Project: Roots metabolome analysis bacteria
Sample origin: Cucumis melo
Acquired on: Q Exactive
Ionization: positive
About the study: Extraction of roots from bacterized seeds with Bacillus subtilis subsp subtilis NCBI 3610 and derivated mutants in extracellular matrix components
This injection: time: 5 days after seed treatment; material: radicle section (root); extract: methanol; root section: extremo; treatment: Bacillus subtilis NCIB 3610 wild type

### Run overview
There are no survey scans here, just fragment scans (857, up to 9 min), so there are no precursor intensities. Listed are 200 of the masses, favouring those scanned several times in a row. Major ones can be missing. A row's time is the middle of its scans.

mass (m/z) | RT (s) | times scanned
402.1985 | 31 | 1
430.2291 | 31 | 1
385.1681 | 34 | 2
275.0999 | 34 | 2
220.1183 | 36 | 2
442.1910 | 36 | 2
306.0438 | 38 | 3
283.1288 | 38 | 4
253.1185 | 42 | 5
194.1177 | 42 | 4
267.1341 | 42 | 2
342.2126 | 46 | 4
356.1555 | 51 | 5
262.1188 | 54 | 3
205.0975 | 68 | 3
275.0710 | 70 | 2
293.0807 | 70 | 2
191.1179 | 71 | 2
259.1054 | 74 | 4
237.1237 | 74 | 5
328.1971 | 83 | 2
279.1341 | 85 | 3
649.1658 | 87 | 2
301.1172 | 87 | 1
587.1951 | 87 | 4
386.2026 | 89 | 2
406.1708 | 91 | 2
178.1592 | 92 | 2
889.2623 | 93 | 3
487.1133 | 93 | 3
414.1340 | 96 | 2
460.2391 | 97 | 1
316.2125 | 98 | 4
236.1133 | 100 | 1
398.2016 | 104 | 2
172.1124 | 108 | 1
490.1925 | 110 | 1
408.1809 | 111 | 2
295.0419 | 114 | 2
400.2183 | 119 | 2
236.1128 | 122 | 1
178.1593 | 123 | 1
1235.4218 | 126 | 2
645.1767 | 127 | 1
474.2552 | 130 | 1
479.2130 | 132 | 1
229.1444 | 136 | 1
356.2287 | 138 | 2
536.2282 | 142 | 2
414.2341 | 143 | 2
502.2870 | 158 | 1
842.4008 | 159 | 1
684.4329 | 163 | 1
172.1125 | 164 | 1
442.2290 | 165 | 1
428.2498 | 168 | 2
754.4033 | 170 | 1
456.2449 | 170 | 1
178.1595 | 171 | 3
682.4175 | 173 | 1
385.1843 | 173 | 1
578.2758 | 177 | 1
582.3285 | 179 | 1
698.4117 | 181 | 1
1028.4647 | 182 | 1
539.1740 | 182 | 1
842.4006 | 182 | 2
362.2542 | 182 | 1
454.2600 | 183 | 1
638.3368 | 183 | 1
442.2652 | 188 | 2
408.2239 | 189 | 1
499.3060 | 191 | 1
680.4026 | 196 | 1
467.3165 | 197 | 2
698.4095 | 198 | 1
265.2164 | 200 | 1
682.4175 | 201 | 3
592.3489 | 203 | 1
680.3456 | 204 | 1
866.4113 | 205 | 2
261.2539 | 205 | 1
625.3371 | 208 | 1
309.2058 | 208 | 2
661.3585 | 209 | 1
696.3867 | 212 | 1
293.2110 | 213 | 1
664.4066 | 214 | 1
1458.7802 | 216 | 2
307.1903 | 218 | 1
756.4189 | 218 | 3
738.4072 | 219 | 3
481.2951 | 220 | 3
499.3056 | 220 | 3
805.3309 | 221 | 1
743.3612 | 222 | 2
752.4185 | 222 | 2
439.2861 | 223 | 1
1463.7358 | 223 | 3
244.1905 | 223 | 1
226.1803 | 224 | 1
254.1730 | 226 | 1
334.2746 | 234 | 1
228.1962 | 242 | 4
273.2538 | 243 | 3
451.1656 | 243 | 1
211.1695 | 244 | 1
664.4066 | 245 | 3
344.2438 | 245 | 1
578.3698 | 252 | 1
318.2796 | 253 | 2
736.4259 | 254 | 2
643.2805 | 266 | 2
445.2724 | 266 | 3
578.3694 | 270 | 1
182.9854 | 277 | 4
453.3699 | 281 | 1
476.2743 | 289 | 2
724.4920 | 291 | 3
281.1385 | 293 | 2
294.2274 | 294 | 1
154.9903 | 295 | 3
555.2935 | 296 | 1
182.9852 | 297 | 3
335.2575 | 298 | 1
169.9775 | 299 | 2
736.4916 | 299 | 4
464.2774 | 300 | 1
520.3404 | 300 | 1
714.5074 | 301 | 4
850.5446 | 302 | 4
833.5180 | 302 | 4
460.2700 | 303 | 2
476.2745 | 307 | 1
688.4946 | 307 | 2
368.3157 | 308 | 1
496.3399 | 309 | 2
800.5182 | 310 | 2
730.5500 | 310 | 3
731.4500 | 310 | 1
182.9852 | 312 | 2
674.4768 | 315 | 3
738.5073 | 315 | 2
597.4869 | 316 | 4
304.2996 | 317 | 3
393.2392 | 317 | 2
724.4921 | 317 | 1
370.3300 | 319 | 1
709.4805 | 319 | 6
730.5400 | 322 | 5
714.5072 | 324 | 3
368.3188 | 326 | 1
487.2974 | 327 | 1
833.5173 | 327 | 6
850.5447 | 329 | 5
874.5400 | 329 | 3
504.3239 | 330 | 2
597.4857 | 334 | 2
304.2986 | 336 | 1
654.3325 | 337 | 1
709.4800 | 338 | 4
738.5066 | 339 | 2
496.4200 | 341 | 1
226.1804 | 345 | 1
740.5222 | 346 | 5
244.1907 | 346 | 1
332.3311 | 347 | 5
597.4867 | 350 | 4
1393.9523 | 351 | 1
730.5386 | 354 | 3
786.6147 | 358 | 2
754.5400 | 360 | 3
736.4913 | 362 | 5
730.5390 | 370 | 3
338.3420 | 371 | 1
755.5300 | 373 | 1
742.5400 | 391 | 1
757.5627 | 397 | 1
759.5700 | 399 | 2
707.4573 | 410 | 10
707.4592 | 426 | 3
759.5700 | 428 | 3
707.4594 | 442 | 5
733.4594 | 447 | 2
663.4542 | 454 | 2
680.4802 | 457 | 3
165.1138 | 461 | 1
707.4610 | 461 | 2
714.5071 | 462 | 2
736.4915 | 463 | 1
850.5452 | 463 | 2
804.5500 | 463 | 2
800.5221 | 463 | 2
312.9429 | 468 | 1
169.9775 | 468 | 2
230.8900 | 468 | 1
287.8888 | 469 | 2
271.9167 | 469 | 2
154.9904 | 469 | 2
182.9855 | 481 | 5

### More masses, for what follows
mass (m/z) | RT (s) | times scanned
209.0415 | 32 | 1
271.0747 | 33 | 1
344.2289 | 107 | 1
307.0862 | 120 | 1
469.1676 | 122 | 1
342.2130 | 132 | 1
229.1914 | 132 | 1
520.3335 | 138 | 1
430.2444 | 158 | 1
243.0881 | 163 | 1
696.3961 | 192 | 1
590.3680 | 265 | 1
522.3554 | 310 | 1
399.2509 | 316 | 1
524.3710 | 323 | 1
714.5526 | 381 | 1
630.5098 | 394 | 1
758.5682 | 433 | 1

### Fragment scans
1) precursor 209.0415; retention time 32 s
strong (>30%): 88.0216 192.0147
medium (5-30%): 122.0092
Likely 2-amino-3-(dimethylcarbamothioylsulfanyl)propanoic acid, CN(C)C(=S)SCC(N)C(=O)O (C6H12N2O2S2, [M+H]+). Confidence 0.75. Class: Carboxylic acids and derivatives.
Structure candidates for C6H12N2O2S2 [M+H]+, most likely first: 2-amino-3-(dimethylcarbamothioylsulfanyl)propanoic acid, CN(C)C(=S)SCC(N)C(=O)O, p=0.75; none of these, p=0.25
Fragment ions: 192.0147: C6H10NO2S2+; 122.0092: C3H8NS2+; 88.0216: C3H6NS+

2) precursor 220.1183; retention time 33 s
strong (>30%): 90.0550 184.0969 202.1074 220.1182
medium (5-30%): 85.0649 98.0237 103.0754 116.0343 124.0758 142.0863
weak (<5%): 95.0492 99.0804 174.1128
C9H17NO5, seen as [M+H]+. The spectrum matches pantothenic acid, CC(C)(CO)C(O)C(=O)NCCC(=O)O (MSI level 2). Belongs to Organic oxygen compounds > Organooxygen compounds.
Fragment ions: 220.1182: precursor; 202.1074: C9H16NO4+; 184.0969: C9H14NO3+; 174.1128: C8H16NO3+; 142.0863: C7H12NO2+; 124.0758: C7H10NO+; 116.0343: C4H6NO3+ from *C(=O)NCCC(=O)O; 103.0754: C5H11O2+ from *C(O)C(C)(C)CO; 98.0237: C4H4NO2+; 95.0492: C6H7O+; 90.0550: C3H8NO2+; 85.0649: C5H9O+

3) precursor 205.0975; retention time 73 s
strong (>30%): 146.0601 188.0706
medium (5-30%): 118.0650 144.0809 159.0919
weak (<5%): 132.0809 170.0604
Tryptophan, C11H12N2O2, [M+H]+, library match (level 2). SMILES NC(Cc1c[nH]c2ccccc12)C(=O)O The spectrum does not separate it from O=C(O)CNCc1c[nH]c2ccccc12. Compound class: Organoheterocyclic compounds / Indoles and derivatives.
Fragment ions: 188.0706: C11H10NO2+; 170.0604: C11H8NO+; 159.0919: C10H11N2+; 146.0601: C9H8NO+; 144.0809: C10H10N+; 132.0809: C9H10N+; 118.0650: C8H8N+

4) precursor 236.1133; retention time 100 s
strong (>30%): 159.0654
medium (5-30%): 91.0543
Likely triacetin, CC(=O)OCC(COC(C)=O)OC(C)=O (C9H14O6, [M+NH4]+). Confidence 0.88.
Structure candidates for C9H14O6 [M+NH4]+, most likely first: triacetin, CC(=O)OCC(COC(C)=O)OC(C)=O, p=0.88; 1,1-diacetyloxypropan-2-yl acetate, CC(=O)OC(C)C(OC(C)=O)OC(C)=O, p=0.04; none of these, p=0.08
Fragment ions: 159.0654: C7H11O4+; 91.0543: C7H7+

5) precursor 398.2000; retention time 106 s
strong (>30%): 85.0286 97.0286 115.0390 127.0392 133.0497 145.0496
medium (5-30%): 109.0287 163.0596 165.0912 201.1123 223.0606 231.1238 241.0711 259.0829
Tentatively C=C(C)CCOC1OC(COC2OCC(O)C(O)C2O)C(O)C(O)C1O or a related isomer (C16H28O10, [M+NH4]+). Confidence 0.52. Class: Fatty Acyls.
Structure candidates for C16H28O10 [M+NH4]+, most likely first: C=C(C)CCOC1OC(COC2OCC(O)C(O)C2O)C(O)C(O)C1O, p=0.08; C=C(C)CCOC1OC(COC2OC(CO)C(O)C2O)C(O)C(O)C1O, p=0.05; CCC=CCOC1OC(COC2OCC(O)C(O)C2O)C(O)C(O)C1O, p=0.05; none of these, p=0.82
Fragment ions: 231.1238: C11H19O5+; 201.1123: C10H17O4+; 165.0912: C10H13O2+; 163.0596: C6H11O5+; 145.0496: C6H9O4+; 133.0497: C5H9O4+; 127.0392: C6H7O3+; 115.0390: C5H7O3+; 109.0287: C6H5O2+; 97.0286: C5H5O2+; 85.0286: C4H5O2+

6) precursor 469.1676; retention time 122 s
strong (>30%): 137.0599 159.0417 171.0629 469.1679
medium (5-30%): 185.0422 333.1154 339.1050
[M+Na]+ of C20H30O11; probably CCC(C)(O)C(O)C(=O)OCc1ccc(OC2OC(CO)C(O)C(O)C2O)c(OC)c1 or a near isomer. Confidence 0.75. Class: Organooxygen compounds.
Structure candidates for C20H30O11 [M+Na]+, most likely first: CCC(C)(O)C(O)C(=O)OCc1ccc(OC2OC(CO)C(O)C(O)C2O)c(OC)c1, p=0.23; none of these, p=0.77
Fragment ions: 469.1679: precursor; 339.1050: C14H20NaO8+; 333.1154: C12H22NaO9+; 185.0422: C6H10NaO5+; 171.0629: C6H12NaO4+; 159.0417: C8H8NaO2+; 137.0599: C8H9O2+

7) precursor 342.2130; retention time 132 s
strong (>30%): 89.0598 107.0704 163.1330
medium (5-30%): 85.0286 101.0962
[M+NH4]+ of C14H28O8; probably CCCCOCCOCCOC1OC(CO)C(O)C(O)C1O or a near isomer. Confidence 0.74. Class: Organooxygen compounds.
Fragment ions: 163.1330: C8H19O3+; 107.0704: C4H11O3+; 101.0962: C6H13O+; 89.0598: C4H9O2+; 85.0286: C4H5O2+

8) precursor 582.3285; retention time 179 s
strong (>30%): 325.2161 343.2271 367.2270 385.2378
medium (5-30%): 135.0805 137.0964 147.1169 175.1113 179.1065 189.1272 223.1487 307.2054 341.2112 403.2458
Tentatively CC(=O)C1C(O)CC2(C)C3CC=C4C(CC(OC5OC(CO)C(O)C(O)C5O)C(=O)C4(C)C)C3(C)C(=O)CC12C or a related isomer (C30H44O10, [M+NH4]+). Confidence 0.51. Class: Steroids and steroid derivatives.
Structure candidates for C30H44O10 [M+NH4]+, most likely first: CC(=O)C1C(O)CC2(C)C3CC=C4C(CC(OC5OC(CO)C(O)C(O)C5O)C(=O)C4(C)C)C3(C)C(=O)CC12C, p=0.39; none of these, p=0.61
Fragment ions: 385.2378: C24H33O4+; 343.2271: C22H31O3+; 341.2112: C22H29O3+; 325.2161: C22H29O2+; 307.2054: C22H27O+; 223.1487: C17H19+; 189.1272: C13H17O+; 179.1065: C11H15O2+; 175.1113: C12H15O+; 147.1169: C11H15+; 137.0964: C9H13O+; 135.0805: C9H11O+

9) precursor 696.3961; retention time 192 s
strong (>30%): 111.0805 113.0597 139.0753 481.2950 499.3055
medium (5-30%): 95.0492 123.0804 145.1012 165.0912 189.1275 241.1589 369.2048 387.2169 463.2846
[M+NH4]+ of C36H54O12. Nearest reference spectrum arvenin III, CC(C)(O)C=CC(=O)C(C)(O)C1C(O)CC2(C)C3CC=C4C(CC(OC5OC(CO)C(O)C(O)C5O)C(=O)C4(C)C)C3(C)C(=O)CC12C; the fit is partial, so an isomer is as likely. Compound class: Lipids and lipid-like molecules / Steroids and steroid derivatives.
Fragment ions: 499.3055: C30H43O6+; 387.2169: C23H31O5+; 369.2048: C23H29O4+; 241.1589: C17H21O+; 189.1275: C13H17O+; 145.1012: C11H13+; 139.0753: C8H11O2+; 123.0804: C8H11O+; 113.0597: C6H9O2+; 111.0805: C7H11O+; 95.0492: C6H7O+

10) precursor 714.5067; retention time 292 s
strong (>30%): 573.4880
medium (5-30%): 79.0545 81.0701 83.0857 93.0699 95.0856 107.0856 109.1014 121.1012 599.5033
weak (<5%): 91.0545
Lipid: PE 34:3 (C39H72NO8P, [M+H]+).
Fragment ions: 573.4880: C37H65O4+; 121.1012: C9H13+; 109.1014: C8H13+; 107.0856: C8H11+; 95.0856: C7H11+; 93.0699: C7H9+; 91.0545: C7H7+; 83.0857: C6H11+; 81.0701: C6H9+; 79.0545: C6H7+

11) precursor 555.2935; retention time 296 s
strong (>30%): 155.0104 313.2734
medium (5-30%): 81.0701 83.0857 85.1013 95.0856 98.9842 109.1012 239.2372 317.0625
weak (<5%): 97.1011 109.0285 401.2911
Probably LPI 16:0, C25H49O12P, as [M+H-H2O]+. Confidence 0.83.
Fragment ions: 401.2911: C22H41O6+; 317.0625: C9H18O10P+; 313.2734: C19H37O3+; 239.2372: C16H31O+; 155.0104: C3H8O5P+; 109.1012: C8H13+; 109.0285: C6H5O2+; 98.9842: H4O4P+; 97.1011: C7H13+; 95.0856: C7H11+; 85.1013: C6H13+; 83.0857: C6H11+; 81.0701: C6H9+

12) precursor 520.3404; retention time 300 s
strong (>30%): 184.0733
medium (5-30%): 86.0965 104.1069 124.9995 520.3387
Lipid: LPC 18:2 (C26H50NO7P, [M+H]+). The chain is known only by its carbons and double bonds.
Fragment ions: 520.3387: precursor; 184.0733: C5H15NO4P+; 124.9995: C2H6O4P+; 104.1069: C5H14NO+; 86.0965: C5H12N+

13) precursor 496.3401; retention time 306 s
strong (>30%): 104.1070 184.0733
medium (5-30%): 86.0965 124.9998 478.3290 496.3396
LPC 16:0, C24H50NO7P, [M+H]+; lysophosphatidylcholine by its class-specific fragments.
Fragment ions: 496.3396: precursor; 478.3290: C24H49NO6P+; 184.0733: C5H15NO4P+; 124.9998: C2H6O4P+; 104.1070: C5H14NO+; 86.0965: C5H12N+

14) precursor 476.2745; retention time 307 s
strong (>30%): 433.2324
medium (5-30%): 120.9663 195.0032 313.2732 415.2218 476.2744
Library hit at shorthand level: LPE 16:0 | C21H44NO7P | [M+Na]+. Class: lysophosphatidylethanolamine.
Fragment ions: 476.2744: precursor; 433.2324: C19H39NaO7P+; 415.2218: C19H37NaO6P+; 313.2732: C19H37O3+; 195.0032: C3H9NaO6P+

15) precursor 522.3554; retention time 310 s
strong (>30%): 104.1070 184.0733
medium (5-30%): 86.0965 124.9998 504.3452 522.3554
lysophosphatidylcholine; LPC 18:1; C26H52NO7P; [M+H]+. The chain is known only by its carbons and double bonds.
Fragment ions: 522.3554: precursor; 504.3452: C26H51NO6P+; 184.0733: C5H15NO4P+; 124.9998: C2H6O4P+; 104.1070: C5H14NO+; 86.0965: C5H12N+

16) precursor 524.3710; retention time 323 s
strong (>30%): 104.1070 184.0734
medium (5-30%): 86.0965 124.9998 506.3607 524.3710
Fragments are those of a lysophosphatidylcholine. Mass fits LPC 18:0, C26H54NO7P, as [M+H]+.
Fragment ions: 524.3710: precursor; 506.3607: C26H53NO6P+; 184.0734: C5H15NO4P+; 124.9998: C2H6O4P+; 104.1070: C5H14NO+; 86.0965: C5H12N+

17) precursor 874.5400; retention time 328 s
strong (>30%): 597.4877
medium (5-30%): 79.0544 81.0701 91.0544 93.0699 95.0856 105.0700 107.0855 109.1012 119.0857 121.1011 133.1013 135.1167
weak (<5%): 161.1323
Level 3: PI 36:5 | C45H77O13P | [M+NH4]+.
Fragment ions: 161.1323: C12H17+; 135.1167: C10H15+; 133.1013: C10H13+; 121.1011: C9H13+; 119.0857: C9H11+; 109.1012: C8H13+; 107.0855: C8H11+; 105.0700: C8H9+; 95.0856: C7H11+; 93.0699: C7H9+; 91.0544: C7H7+; 81.0701: C6H9+; 79.0544: C6H7+

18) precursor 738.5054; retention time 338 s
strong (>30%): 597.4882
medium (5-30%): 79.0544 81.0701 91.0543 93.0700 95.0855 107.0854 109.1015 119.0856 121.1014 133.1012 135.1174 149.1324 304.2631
Level 3: PE 36:5 | C41H72NO8P | [M+H]+. Sum composition; the individual chains are not resolved.
Fragment ions: 597.4882: C39H65O4+; 304.2631: C20H34NO+; 149.1324: C11H17+; 135.1174: C10H15+; 133.1012: C10H13+; 121.1014: C9H13+; 119.0856: C9H11+; 109.1015: C8H13+; 107.0854: C8H11+; 95.0855: C7H11+; 93.0700: C7H9+; 91.0543: C7H7+; 81.0701: C6H9+; 79.0544: C6H7+

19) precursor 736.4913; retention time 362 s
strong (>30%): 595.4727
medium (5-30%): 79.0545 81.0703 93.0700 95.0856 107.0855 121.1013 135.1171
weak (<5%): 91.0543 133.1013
Lipid: PE 36:6 (C41H70NO8P, [M+H]+).
Fragment ions: 595.4727: C39H63O4+; 135.1171: C10H15+; 133.1013: C10H13+; 121.1013: C9H13+; 107.0855: C8H11+; 95.0856: C7H11+; 93.0700: C7H9+; 91.0543: C7H7+; 81.0703: C6H9+; 79.0545: C6H7+

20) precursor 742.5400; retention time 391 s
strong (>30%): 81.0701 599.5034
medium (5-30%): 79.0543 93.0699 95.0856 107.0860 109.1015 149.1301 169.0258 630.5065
Tentatively CCCCCC=CCC=CCCCCCCCC(=O)OCC(COP(=O)(O)OCC)OC(=O)CCCCCCCC=CCC=CCCCCC or a related isomer (C41H73O8P, [M+NH4]+). Confidence 0.50.
Fragment ions: 599.5034: C39H67O4+; 169.0258: C4H10O5P+; 109.1015: C8H13+; 107.0860: C8H11+; 95.0856: C7H11+; 93.0699: C7H9+; 81.0701: C6H9+; 79.0543: C6H7+

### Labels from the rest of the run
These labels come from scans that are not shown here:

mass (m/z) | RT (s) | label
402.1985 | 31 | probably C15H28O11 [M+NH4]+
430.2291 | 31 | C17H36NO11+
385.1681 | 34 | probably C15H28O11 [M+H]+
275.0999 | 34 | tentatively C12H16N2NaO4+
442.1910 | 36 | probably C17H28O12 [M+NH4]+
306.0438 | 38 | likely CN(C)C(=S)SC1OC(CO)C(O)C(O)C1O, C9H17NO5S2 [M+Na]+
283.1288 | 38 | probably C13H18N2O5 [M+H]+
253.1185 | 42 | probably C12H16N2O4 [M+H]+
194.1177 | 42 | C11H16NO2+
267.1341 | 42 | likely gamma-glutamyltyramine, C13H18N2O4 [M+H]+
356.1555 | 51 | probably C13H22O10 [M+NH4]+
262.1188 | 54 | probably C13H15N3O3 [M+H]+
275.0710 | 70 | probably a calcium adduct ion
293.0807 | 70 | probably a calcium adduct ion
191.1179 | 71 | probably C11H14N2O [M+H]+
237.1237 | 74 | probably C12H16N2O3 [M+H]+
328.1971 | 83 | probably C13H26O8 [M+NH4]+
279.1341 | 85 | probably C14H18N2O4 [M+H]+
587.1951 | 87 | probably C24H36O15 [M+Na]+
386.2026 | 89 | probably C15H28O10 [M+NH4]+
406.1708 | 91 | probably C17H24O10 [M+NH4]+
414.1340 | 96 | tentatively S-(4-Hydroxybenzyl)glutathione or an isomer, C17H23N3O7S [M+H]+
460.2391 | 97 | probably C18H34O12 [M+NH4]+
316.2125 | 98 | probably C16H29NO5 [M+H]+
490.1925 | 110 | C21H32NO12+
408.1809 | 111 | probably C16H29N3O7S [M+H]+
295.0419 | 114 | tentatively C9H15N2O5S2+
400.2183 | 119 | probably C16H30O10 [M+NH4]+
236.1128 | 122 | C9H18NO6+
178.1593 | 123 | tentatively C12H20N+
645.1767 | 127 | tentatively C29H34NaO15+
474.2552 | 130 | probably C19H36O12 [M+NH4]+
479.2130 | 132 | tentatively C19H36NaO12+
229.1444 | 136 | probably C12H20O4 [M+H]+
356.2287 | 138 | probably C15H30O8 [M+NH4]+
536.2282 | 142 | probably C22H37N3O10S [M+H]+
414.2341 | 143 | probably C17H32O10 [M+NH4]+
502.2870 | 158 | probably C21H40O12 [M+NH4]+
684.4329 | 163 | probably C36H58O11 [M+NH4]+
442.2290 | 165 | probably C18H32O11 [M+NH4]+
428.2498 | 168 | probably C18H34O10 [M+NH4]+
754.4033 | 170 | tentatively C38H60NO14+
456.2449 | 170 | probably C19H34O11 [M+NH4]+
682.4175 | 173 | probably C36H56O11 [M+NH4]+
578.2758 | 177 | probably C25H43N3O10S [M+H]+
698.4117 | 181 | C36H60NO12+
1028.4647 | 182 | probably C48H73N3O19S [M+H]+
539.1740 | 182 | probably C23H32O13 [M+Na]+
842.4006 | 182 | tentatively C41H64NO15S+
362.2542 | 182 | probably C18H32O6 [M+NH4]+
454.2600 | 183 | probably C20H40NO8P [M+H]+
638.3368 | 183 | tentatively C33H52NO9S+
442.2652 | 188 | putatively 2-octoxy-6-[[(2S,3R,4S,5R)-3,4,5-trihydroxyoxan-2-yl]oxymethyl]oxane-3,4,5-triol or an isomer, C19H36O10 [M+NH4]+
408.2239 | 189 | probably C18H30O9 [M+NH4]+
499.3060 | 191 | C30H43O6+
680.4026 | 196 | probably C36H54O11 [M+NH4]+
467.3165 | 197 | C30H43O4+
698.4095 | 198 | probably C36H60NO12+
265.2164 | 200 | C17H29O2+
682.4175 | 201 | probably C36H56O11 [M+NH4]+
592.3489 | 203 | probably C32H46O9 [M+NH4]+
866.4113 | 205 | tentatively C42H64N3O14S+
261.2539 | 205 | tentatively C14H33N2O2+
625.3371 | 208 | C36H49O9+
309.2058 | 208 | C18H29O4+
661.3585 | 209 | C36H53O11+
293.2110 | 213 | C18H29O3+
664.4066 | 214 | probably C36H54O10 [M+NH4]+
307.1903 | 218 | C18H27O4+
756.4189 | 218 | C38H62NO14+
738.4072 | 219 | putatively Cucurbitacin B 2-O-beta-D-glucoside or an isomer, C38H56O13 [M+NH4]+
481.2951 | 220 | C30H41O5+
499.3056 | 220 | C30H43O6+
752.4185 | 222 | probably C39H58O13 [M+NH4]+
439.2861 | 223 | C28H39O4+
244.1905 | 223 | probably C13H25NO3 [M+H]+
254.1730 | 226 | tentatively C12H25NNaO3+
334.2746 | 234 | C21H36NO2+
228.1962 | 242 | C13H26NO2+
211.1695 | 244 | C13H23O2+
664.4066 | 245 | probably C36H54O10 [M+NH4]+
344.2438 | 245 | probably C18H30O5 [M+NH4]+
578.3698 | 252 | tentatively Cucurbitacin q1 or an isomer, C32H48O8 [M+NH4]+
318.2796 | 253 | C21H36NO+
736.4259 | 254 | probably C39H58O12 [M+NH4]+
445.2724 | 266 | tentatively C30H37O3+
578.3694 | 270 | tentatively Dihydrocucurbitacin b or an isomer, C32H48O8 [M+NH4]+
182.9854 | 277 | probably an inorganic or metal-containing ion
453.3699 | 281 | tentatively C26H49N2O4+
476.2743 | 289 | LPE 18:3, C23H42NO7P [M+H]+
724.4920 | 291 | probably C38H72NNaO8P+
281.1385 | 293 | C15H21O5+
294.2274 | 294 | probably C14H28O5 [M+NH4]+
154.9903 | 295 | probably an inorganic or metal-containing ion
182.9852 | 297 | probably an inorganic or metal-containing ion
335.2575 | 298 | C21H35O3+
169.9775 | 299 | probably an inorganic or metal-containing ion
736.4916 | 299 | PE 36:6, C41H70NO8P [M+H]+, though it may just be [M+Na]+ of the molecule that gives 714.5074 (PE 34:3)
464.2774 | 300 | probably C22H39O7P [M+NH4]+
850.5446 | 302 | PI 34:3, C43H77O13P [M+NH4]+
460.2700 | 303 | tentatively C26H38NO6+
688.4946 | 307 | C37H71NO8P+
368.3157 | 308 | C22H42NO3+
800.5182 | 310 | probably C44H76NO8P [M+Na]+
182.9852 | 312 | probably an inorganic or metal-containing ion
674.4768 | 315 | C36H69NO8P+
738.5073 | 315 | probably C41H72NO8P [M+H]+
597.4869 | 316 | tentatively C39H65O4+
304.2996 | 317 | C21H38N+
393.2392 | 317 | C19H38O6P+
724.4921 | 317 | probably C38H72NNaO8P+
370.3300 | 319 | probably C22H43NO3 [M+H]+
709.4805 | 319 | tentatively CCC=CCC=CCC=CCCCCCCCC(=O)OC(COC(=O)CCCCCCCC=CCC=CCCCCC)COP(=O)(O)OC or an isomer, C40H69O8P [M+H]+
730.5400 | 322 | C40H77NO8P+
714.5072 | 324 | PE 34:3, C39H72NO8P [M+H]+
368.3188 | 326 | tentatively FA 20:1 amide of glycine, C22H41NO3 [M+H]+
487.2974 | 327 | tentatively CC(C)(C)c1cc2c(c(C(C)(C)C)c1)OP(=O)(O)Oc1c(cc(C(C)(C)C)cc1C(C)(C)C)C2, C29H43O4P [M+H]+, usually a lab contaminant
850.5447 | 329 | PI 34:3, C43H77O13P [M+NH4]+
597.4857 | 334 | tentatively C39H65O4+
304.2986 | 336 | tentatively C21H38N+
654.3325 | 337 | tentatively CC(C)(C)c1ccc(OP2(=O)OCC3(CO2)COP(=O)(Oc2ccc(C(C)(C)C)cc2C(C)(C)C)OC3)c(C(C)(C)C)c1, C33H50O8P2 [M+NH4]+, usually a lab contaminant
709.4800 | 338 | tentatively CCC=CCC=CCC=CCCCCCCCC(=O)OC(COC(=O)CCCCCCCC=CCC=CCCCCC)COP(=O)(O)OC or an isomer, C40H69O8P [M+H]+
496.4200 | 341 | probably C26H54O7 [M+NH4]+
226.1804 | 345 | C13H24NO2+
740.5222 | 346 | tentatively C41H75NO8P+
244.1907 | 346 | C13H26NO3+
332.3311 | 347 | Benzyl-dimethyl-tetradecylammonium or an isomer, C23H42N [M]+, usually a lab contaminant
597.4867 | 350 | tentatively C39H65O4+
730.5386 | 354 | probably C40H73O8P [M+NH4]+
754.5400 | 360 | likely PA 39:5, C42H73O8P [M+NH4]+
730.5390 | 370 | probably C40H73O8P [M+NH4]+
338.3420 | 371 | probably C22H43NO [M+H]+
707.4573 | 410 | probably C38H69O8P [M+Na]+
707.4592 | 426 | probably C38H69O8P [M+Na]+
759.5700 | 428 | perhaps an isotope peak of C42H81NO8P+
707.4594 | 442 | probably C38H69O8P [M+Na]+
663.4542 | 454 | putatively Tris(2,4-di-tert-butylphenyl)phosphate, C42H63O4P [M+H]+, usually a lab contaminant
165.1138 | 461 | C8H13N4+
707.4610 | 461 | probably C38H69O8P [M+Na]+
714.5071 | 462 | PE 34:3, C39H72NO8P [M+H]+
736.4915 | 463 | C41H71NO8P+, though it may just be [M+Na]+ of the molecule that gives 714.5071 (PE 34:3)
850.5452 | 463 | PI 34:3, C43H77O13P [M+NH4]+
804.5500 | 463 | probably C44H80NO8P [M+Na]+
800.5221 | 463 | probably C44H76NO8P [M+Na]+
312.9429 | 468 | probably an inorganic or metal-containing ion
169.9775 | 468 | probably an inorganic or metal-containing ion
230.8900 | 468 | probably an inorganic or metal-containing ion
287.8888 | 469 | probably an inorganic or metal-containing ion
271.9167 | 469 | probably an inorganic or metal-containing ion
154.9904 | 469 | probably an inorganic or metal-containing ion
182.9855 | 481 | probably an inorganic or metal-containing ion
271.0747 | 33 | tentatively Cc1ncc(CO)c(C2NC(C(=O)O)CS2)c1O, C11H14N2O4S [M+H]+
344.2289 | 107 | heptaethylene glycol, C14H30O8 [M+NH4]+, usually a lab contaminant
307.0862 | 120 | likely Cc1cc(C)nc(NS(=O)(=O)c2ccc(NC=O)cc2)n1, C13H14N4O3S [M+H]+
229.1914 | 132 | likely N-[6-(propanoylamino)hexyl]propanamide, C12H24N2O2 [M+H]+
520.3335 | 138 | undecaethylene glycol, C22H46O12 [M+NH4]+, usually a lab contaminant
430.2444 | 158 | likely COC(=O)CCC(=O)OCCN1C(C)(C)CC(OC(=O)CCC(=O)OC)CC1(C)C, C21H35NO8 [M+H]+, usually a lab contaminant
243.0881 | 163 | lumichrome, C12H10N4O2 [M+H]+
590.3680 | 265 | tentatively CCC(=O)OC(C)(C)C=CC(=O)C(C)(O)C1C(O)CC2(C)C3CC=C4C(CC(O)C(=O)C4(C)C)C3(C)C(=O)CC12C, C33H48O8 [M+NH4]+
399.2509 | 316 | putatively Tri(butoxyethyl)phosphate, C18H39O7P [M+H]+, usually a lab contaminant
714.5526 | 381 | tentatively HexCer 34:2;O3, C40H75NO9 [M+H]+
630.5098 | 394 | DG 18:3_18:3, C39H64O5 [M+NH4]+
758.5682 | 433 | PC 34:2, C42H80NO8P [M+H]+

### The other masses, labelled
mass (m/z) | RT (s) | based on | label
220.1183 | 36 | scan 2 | putatively pantothenic acid, C9H17NO5 [M+H]+
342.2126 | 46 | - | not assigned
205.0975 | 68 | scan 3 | putatively Tryptophan or an isomer, C11H12N2O2 [M+H]+
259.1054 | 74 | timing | probably [M+Na]+ of the molecule that gives 237.1237 (C12H16N2O3)
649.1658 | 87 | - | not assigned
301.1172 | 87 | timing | probably [M+Na]+ of the molecule that gives 279.1341 (C14H18N2O4)
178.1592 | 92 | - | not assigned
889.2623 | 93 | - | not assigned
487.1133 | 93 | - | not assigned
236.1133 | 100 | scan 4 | likely triacetin, C9H14O6 [M+NH4]+
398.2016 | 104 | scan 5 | tentatively C=C(C)CCOC1OC(COC2OCC(O)C(O)C2O)C(O)C(O)C1O or an isomer, C16H28O10 [M+NH4]+
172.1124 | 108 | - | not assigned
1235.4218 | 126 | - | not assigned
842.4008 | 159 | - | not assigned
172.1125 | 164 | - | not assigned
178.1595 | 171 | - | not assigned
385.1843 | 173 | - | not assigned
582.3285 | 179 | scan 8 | tentatively CC(=O)C1C(O)CC2(C)C3CC=C4C(CC(OC5OC(CO)C(O)C(O)C5O)C(=O)C4(C)C)C3(C)C(=O)CC12C or an isomer, C30H44O10 [M+NH4]+
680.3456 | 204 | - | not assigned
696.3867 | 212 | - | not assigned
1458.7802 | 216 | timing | probably [2M+NH4]+ of the molecule that gives 738.4072 (putatively Cucurbitacin B 2-O-beta-D-glucoside or an isomer)
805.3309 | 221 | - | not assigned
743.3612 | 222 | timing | probably [M+Na]+ of the molecule that gives 738.4072 (putatively Cucurbitacin B 2-O-beta-D-glucoside or an isomer)
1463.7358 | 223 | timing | probably [2M+Na]+ of the molecule that gives 738.4072 (putatively Cucurbitacin B 2-O-beta-D-glucoside or an isomer)
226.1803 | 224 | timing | probably [M+H-H2O]+ of the molecule that gives 244.1905 (C13H25NO3)
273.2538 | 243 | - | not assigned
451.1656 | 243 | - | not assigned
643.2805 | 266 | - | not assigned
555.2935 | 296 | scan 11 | likely LPI 16:0, C25H49O12P [M+H-H2O]+
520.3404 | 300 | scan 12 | LPC 18:2, C26H50NO7P [M+H]+
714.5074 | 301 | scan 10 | PE 34:3, C39H72NO8P [M+H]+
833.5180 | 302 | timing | probably [M+H]+ of the molecule that gives 850.5446 (PI 34:3)
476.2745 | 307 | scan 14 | putatively LPE 16:0, C21H44NO7P [M+Na]+
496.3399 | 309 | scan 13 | LPC 16:0, C24H50NO7P [M+H]+
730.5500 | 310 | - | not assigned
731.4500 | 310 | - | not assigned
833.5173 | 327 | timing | probably [M+H]+ of the molecule that gives 850.5447 (PI 34:3)
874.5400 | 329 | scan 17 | PI 36:5, C45H77O13P [M+NH4]+
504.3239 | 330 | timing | probably [M+NH4]+ of the molecule that gives 487.2974 (C29H43O4P), usually a lab contaminant
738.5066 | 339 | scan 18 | PE 36:5, C41H72NO8P [M+H]+
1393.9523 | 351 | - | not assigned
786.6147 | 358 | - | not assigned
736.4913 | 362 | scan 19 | PE 36:6, C41H70NO8P [M+H]+
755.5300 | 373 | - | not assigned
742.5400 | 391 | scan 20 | tentatively CCCCCC=CCC=CCCCCCCCC(=O)OCC(COP(=O)(O)OCC)OC(=O)CCCCCCCC=CCC=CCCCCC or an isomer, C41H73O8P [M+NH4]+
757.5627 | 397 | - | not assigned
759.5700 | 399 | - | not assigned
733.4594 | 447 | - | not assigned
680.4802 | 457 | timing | probably [M+NH4]+ of the molecule that gives 663.4542 (putatively Tris(2,4-di-tert-butylphenyl)phosphate), usually a lab contaminant
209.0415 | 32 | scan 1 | likely 2-amino-3-(dimethylcarbamothioylsulfanyl)propanoic acid, C6H12N2O2S2 [M+H]+
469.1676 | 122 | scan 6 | likely CCC(C)(O)C(O)C(=O)OCc1ccc(OC2OC(CO)C(O)C(O)C2O)c(OC)c1 or an isomer, C20H30O11 [M+Na]+
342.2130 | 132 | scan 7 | likely CCCCOCCOCCOC1OC(CO)C(O)C(O)C1O or an isomer, C14H28O8 [M+NH4]+, usually a lab contaminant
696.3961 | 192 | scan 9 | tentatively arvenin III or an isomer, C36H54O12 [M+NH4]+
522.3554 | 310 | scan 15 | LPC 18:1, C26H52NO7P [M+H]+
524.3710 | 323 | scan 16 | LPC 18:0, C26H54NO7P [M+H]+

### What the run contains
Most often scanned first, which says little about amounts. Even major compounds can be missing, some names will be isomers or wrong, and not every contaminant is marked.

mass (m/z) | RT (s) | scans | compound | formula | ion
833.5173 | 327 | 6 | PI 34:3 | C43H77O13P | probably [M+H]+
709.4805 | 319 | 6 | tentatively CCC=CCC=CCC=CCCCCCCCC(=O)OC(COC(=O)CCCCCCCC=CCC=CCCCCC)COP(=O)(O)OC or an isomer | C40H69O8P | [M+H]+
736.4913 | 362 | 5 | PE 36:6 | C41H70NO8P | [M+H]+
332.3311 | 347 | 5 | Benzyl-dimethyl-tetradecylammonium or an isomer, usually a lab contaminant | C23H42N | [M]+
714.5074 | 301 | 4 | PE 34:3 | C39H72NO8P | [M+H]+
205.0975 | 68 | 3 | putatively Tryptophan or an isomer | C11H12N2O2 | [M+H]+
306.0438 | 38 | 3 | likely CN(C)C(=S)SC1OC(CO)C(O)C(O)C1O | C9H17NO5S2 | [M+Na]+
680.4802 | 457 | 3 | putatively Tris(2,4-di-tert-butylphenyl)phosphate, usually a lab contaminant | C42H63O4P | probably [M+NH4]+
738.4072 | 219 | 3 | putatively Cucurbitacin B 2-O-beta-D-glucoside or an isomer | C38H56O13 | [M+NH4]+
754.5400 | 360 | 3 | likely PA 39:5 | C42H73O8P | [M+NH4]+
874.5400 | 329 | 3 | PI 36:5 | C45H77O13P | [M+NH4]+
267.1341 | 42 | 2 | likely gamma-glutamyltyramine | C13H18N2O4 | [M+H]+
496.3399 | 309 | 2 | LPC 16:0 | C24H50NO7P | [M+H]+
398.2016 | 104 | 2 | tentatively C=C(C)CCOC1OC(COC2OCC(O)C(O)C2O)C(O)C(O)C1O or an isomer | C16H28O10 | [M+NH4]+
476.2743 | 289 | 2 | LPE 18:3 | C23H42NO7P | [M+H]+
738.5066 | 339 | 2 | PE 36:5 | C41H72NO8P | [M+H]+
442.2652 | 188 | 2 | putatively 2-octoxy-6-[[(2S,3R,4S,5R)-3,4,5-trihydroxyoxan-2-yl]oxymethyl]oxane-3,4,5-triol or an isomer | C19H36O10 | [M+NH4]+
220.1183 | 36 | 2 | putatively pantothenic acid | C9H17NO5 | [M+H]+
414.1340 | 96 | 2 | tentatively S-(4-Hydroxybenzyl)glutathione or an isomer | C17H23N3O7S | [M+H]+
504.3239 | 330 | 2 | tentatively CC(C)(C)c1cc2c(c(C(C)(C)C)c1)OP(=O)(O)Oc1c(cc(C(C)(C)C)cc1C(C)(C)C)C2, usually a lab contaminant | C29H43O4P | probably [M+NH4]+
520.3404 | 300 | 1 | LPC 18:2 | C26H50NO7P | [M+H]+
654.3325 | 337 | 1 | tentatively CC(C)(C)c1ccc(OP2(=O)OCC3(CO2)COP(=O)(Oc2ccc(C(C)(C)C)cc2C(C)(C)C)OC3)c(C(C)(C)C)c1, usually a lab contaminant | C33H50O8P2 | [M+NH4]+
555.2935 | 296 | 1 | likely LPI 16:0 | C25H49O12P | [M+H-H2O]+
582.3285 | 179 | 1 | tentatively CC(=O)C1C(O)CC2(C)C3CC=C4C(CC(OC5OC(CO)C(O)C(O)C5O)C(=O)C4(C)C)C3(C)C(=O)CC12C or an isomer | C30H44O10 | [M+NH4]+
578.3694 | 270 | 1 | tentatively Dihydrocucurbitacin b or an isomer | C32H48O8 | [M+NH4]+
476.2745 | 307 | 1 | putatively LPE 16:0 | C21H44NO7P | [M+Na]+
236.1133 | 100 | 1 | likely triacetin | C9H14O6 | [M+NH4]+
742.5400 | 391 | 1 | tentatively CCCCCC=CCC=CCCCCCCCC(=O)OCC(COP(=O)(O)OCC)OC(=O)CCCCCCCC=CCC=CCCCCC or an isomer | C41H73O8P | [M+NH4]+
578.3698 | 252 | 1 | tentatively Cucurbitacin q1 or an isomer | C32H48O8 | [M+NH4]+
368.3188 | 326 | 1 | tentatively FA 20:1 amide of glycine | C22H41NO3 | [M+H]+
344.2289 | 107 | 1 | heptaethylene glycol, usually a lab contaminant | C14H30O8 | [M+NH4]+
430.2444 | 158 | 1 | likely COC(=O)CCC(=O)OCCN1C(C)(C)CC(OC(=O)CCC(=O)OC)CC1(C)C, usually a lab contaminant | C21H35NO8 | [M+H]+
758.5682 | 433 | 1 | PC 34:2 | C42H80NO8P | [M+H]+
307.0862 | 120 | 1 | likely Cc1cc(C)nc(NS(=O)(=O)c2ccc(NC=O)cc2)n1 | C13H14N4O3S | [M+H]+
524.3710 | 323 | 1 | LPC 18:0 | C26H54NO7P | [M+H]+
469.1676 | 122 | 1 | likely CCC(C)(O)C(O)C(=O)OCc1ccc(OC2OC(CO)C(O)C(O)C2O)c(OC)c1 or an isomer | C20H30O11 | [M+Na]+
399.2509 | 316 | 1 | putatively Tri(butoxyethyl)phosphate, usually a lab contaminant | C18H39O7P | [M+H]+
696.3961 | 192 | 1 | tentatively arvenin III or an isomer | C36H54O12 | [M+NH4]+
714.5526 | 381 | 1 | tentatively HexCer 34:2;O3 | C40H75NO9 | [M+H]+
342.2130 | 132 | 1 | likely CCCCOCCOCCOC1OC(CO)C(O)C(O)C1O or an isomer, usually a lab contaminant | C14H28O8 | [M+NH4]+
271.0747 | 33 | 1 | tentatively Cc1ncc(CO)c(C2NC(C(=O)O)CS2)c1O | C11H14N2O4S | [M+H]+
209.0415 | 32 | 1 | likely 2-amino-3-(dimethylcarbamothioylsulfanyl)propanoic acid | C6H12N2O2S2 | [M+H]+
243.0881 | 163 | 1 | lumichrome | C12H10N4O2 | [M+H]+
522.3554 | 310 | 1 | LPC 18:1 | C26H52NO7P | [M+H]+
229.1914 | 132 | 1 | likely N-[6-(propanoylamino)hexyl]propanamide | C12H24N2O2 | [M+H]+
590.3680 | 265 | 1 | tentatively CCC(=O)OC(C)(C)C=CC(=O)C(C)(O)C1C(O)CC2(C)C3CC=C4C(CC(O)C(=O)C4(C)C)C3(C)C(=O)CC12C | C33H48O8 | [M+NH4]+
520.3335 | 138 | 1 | undecaethylene glycol, usually a lab contaminant | C22H46O12 | [M+NH4]+
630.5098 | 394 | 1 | DG 18:3_18:3 | C39H64O5 | [M+NH4]+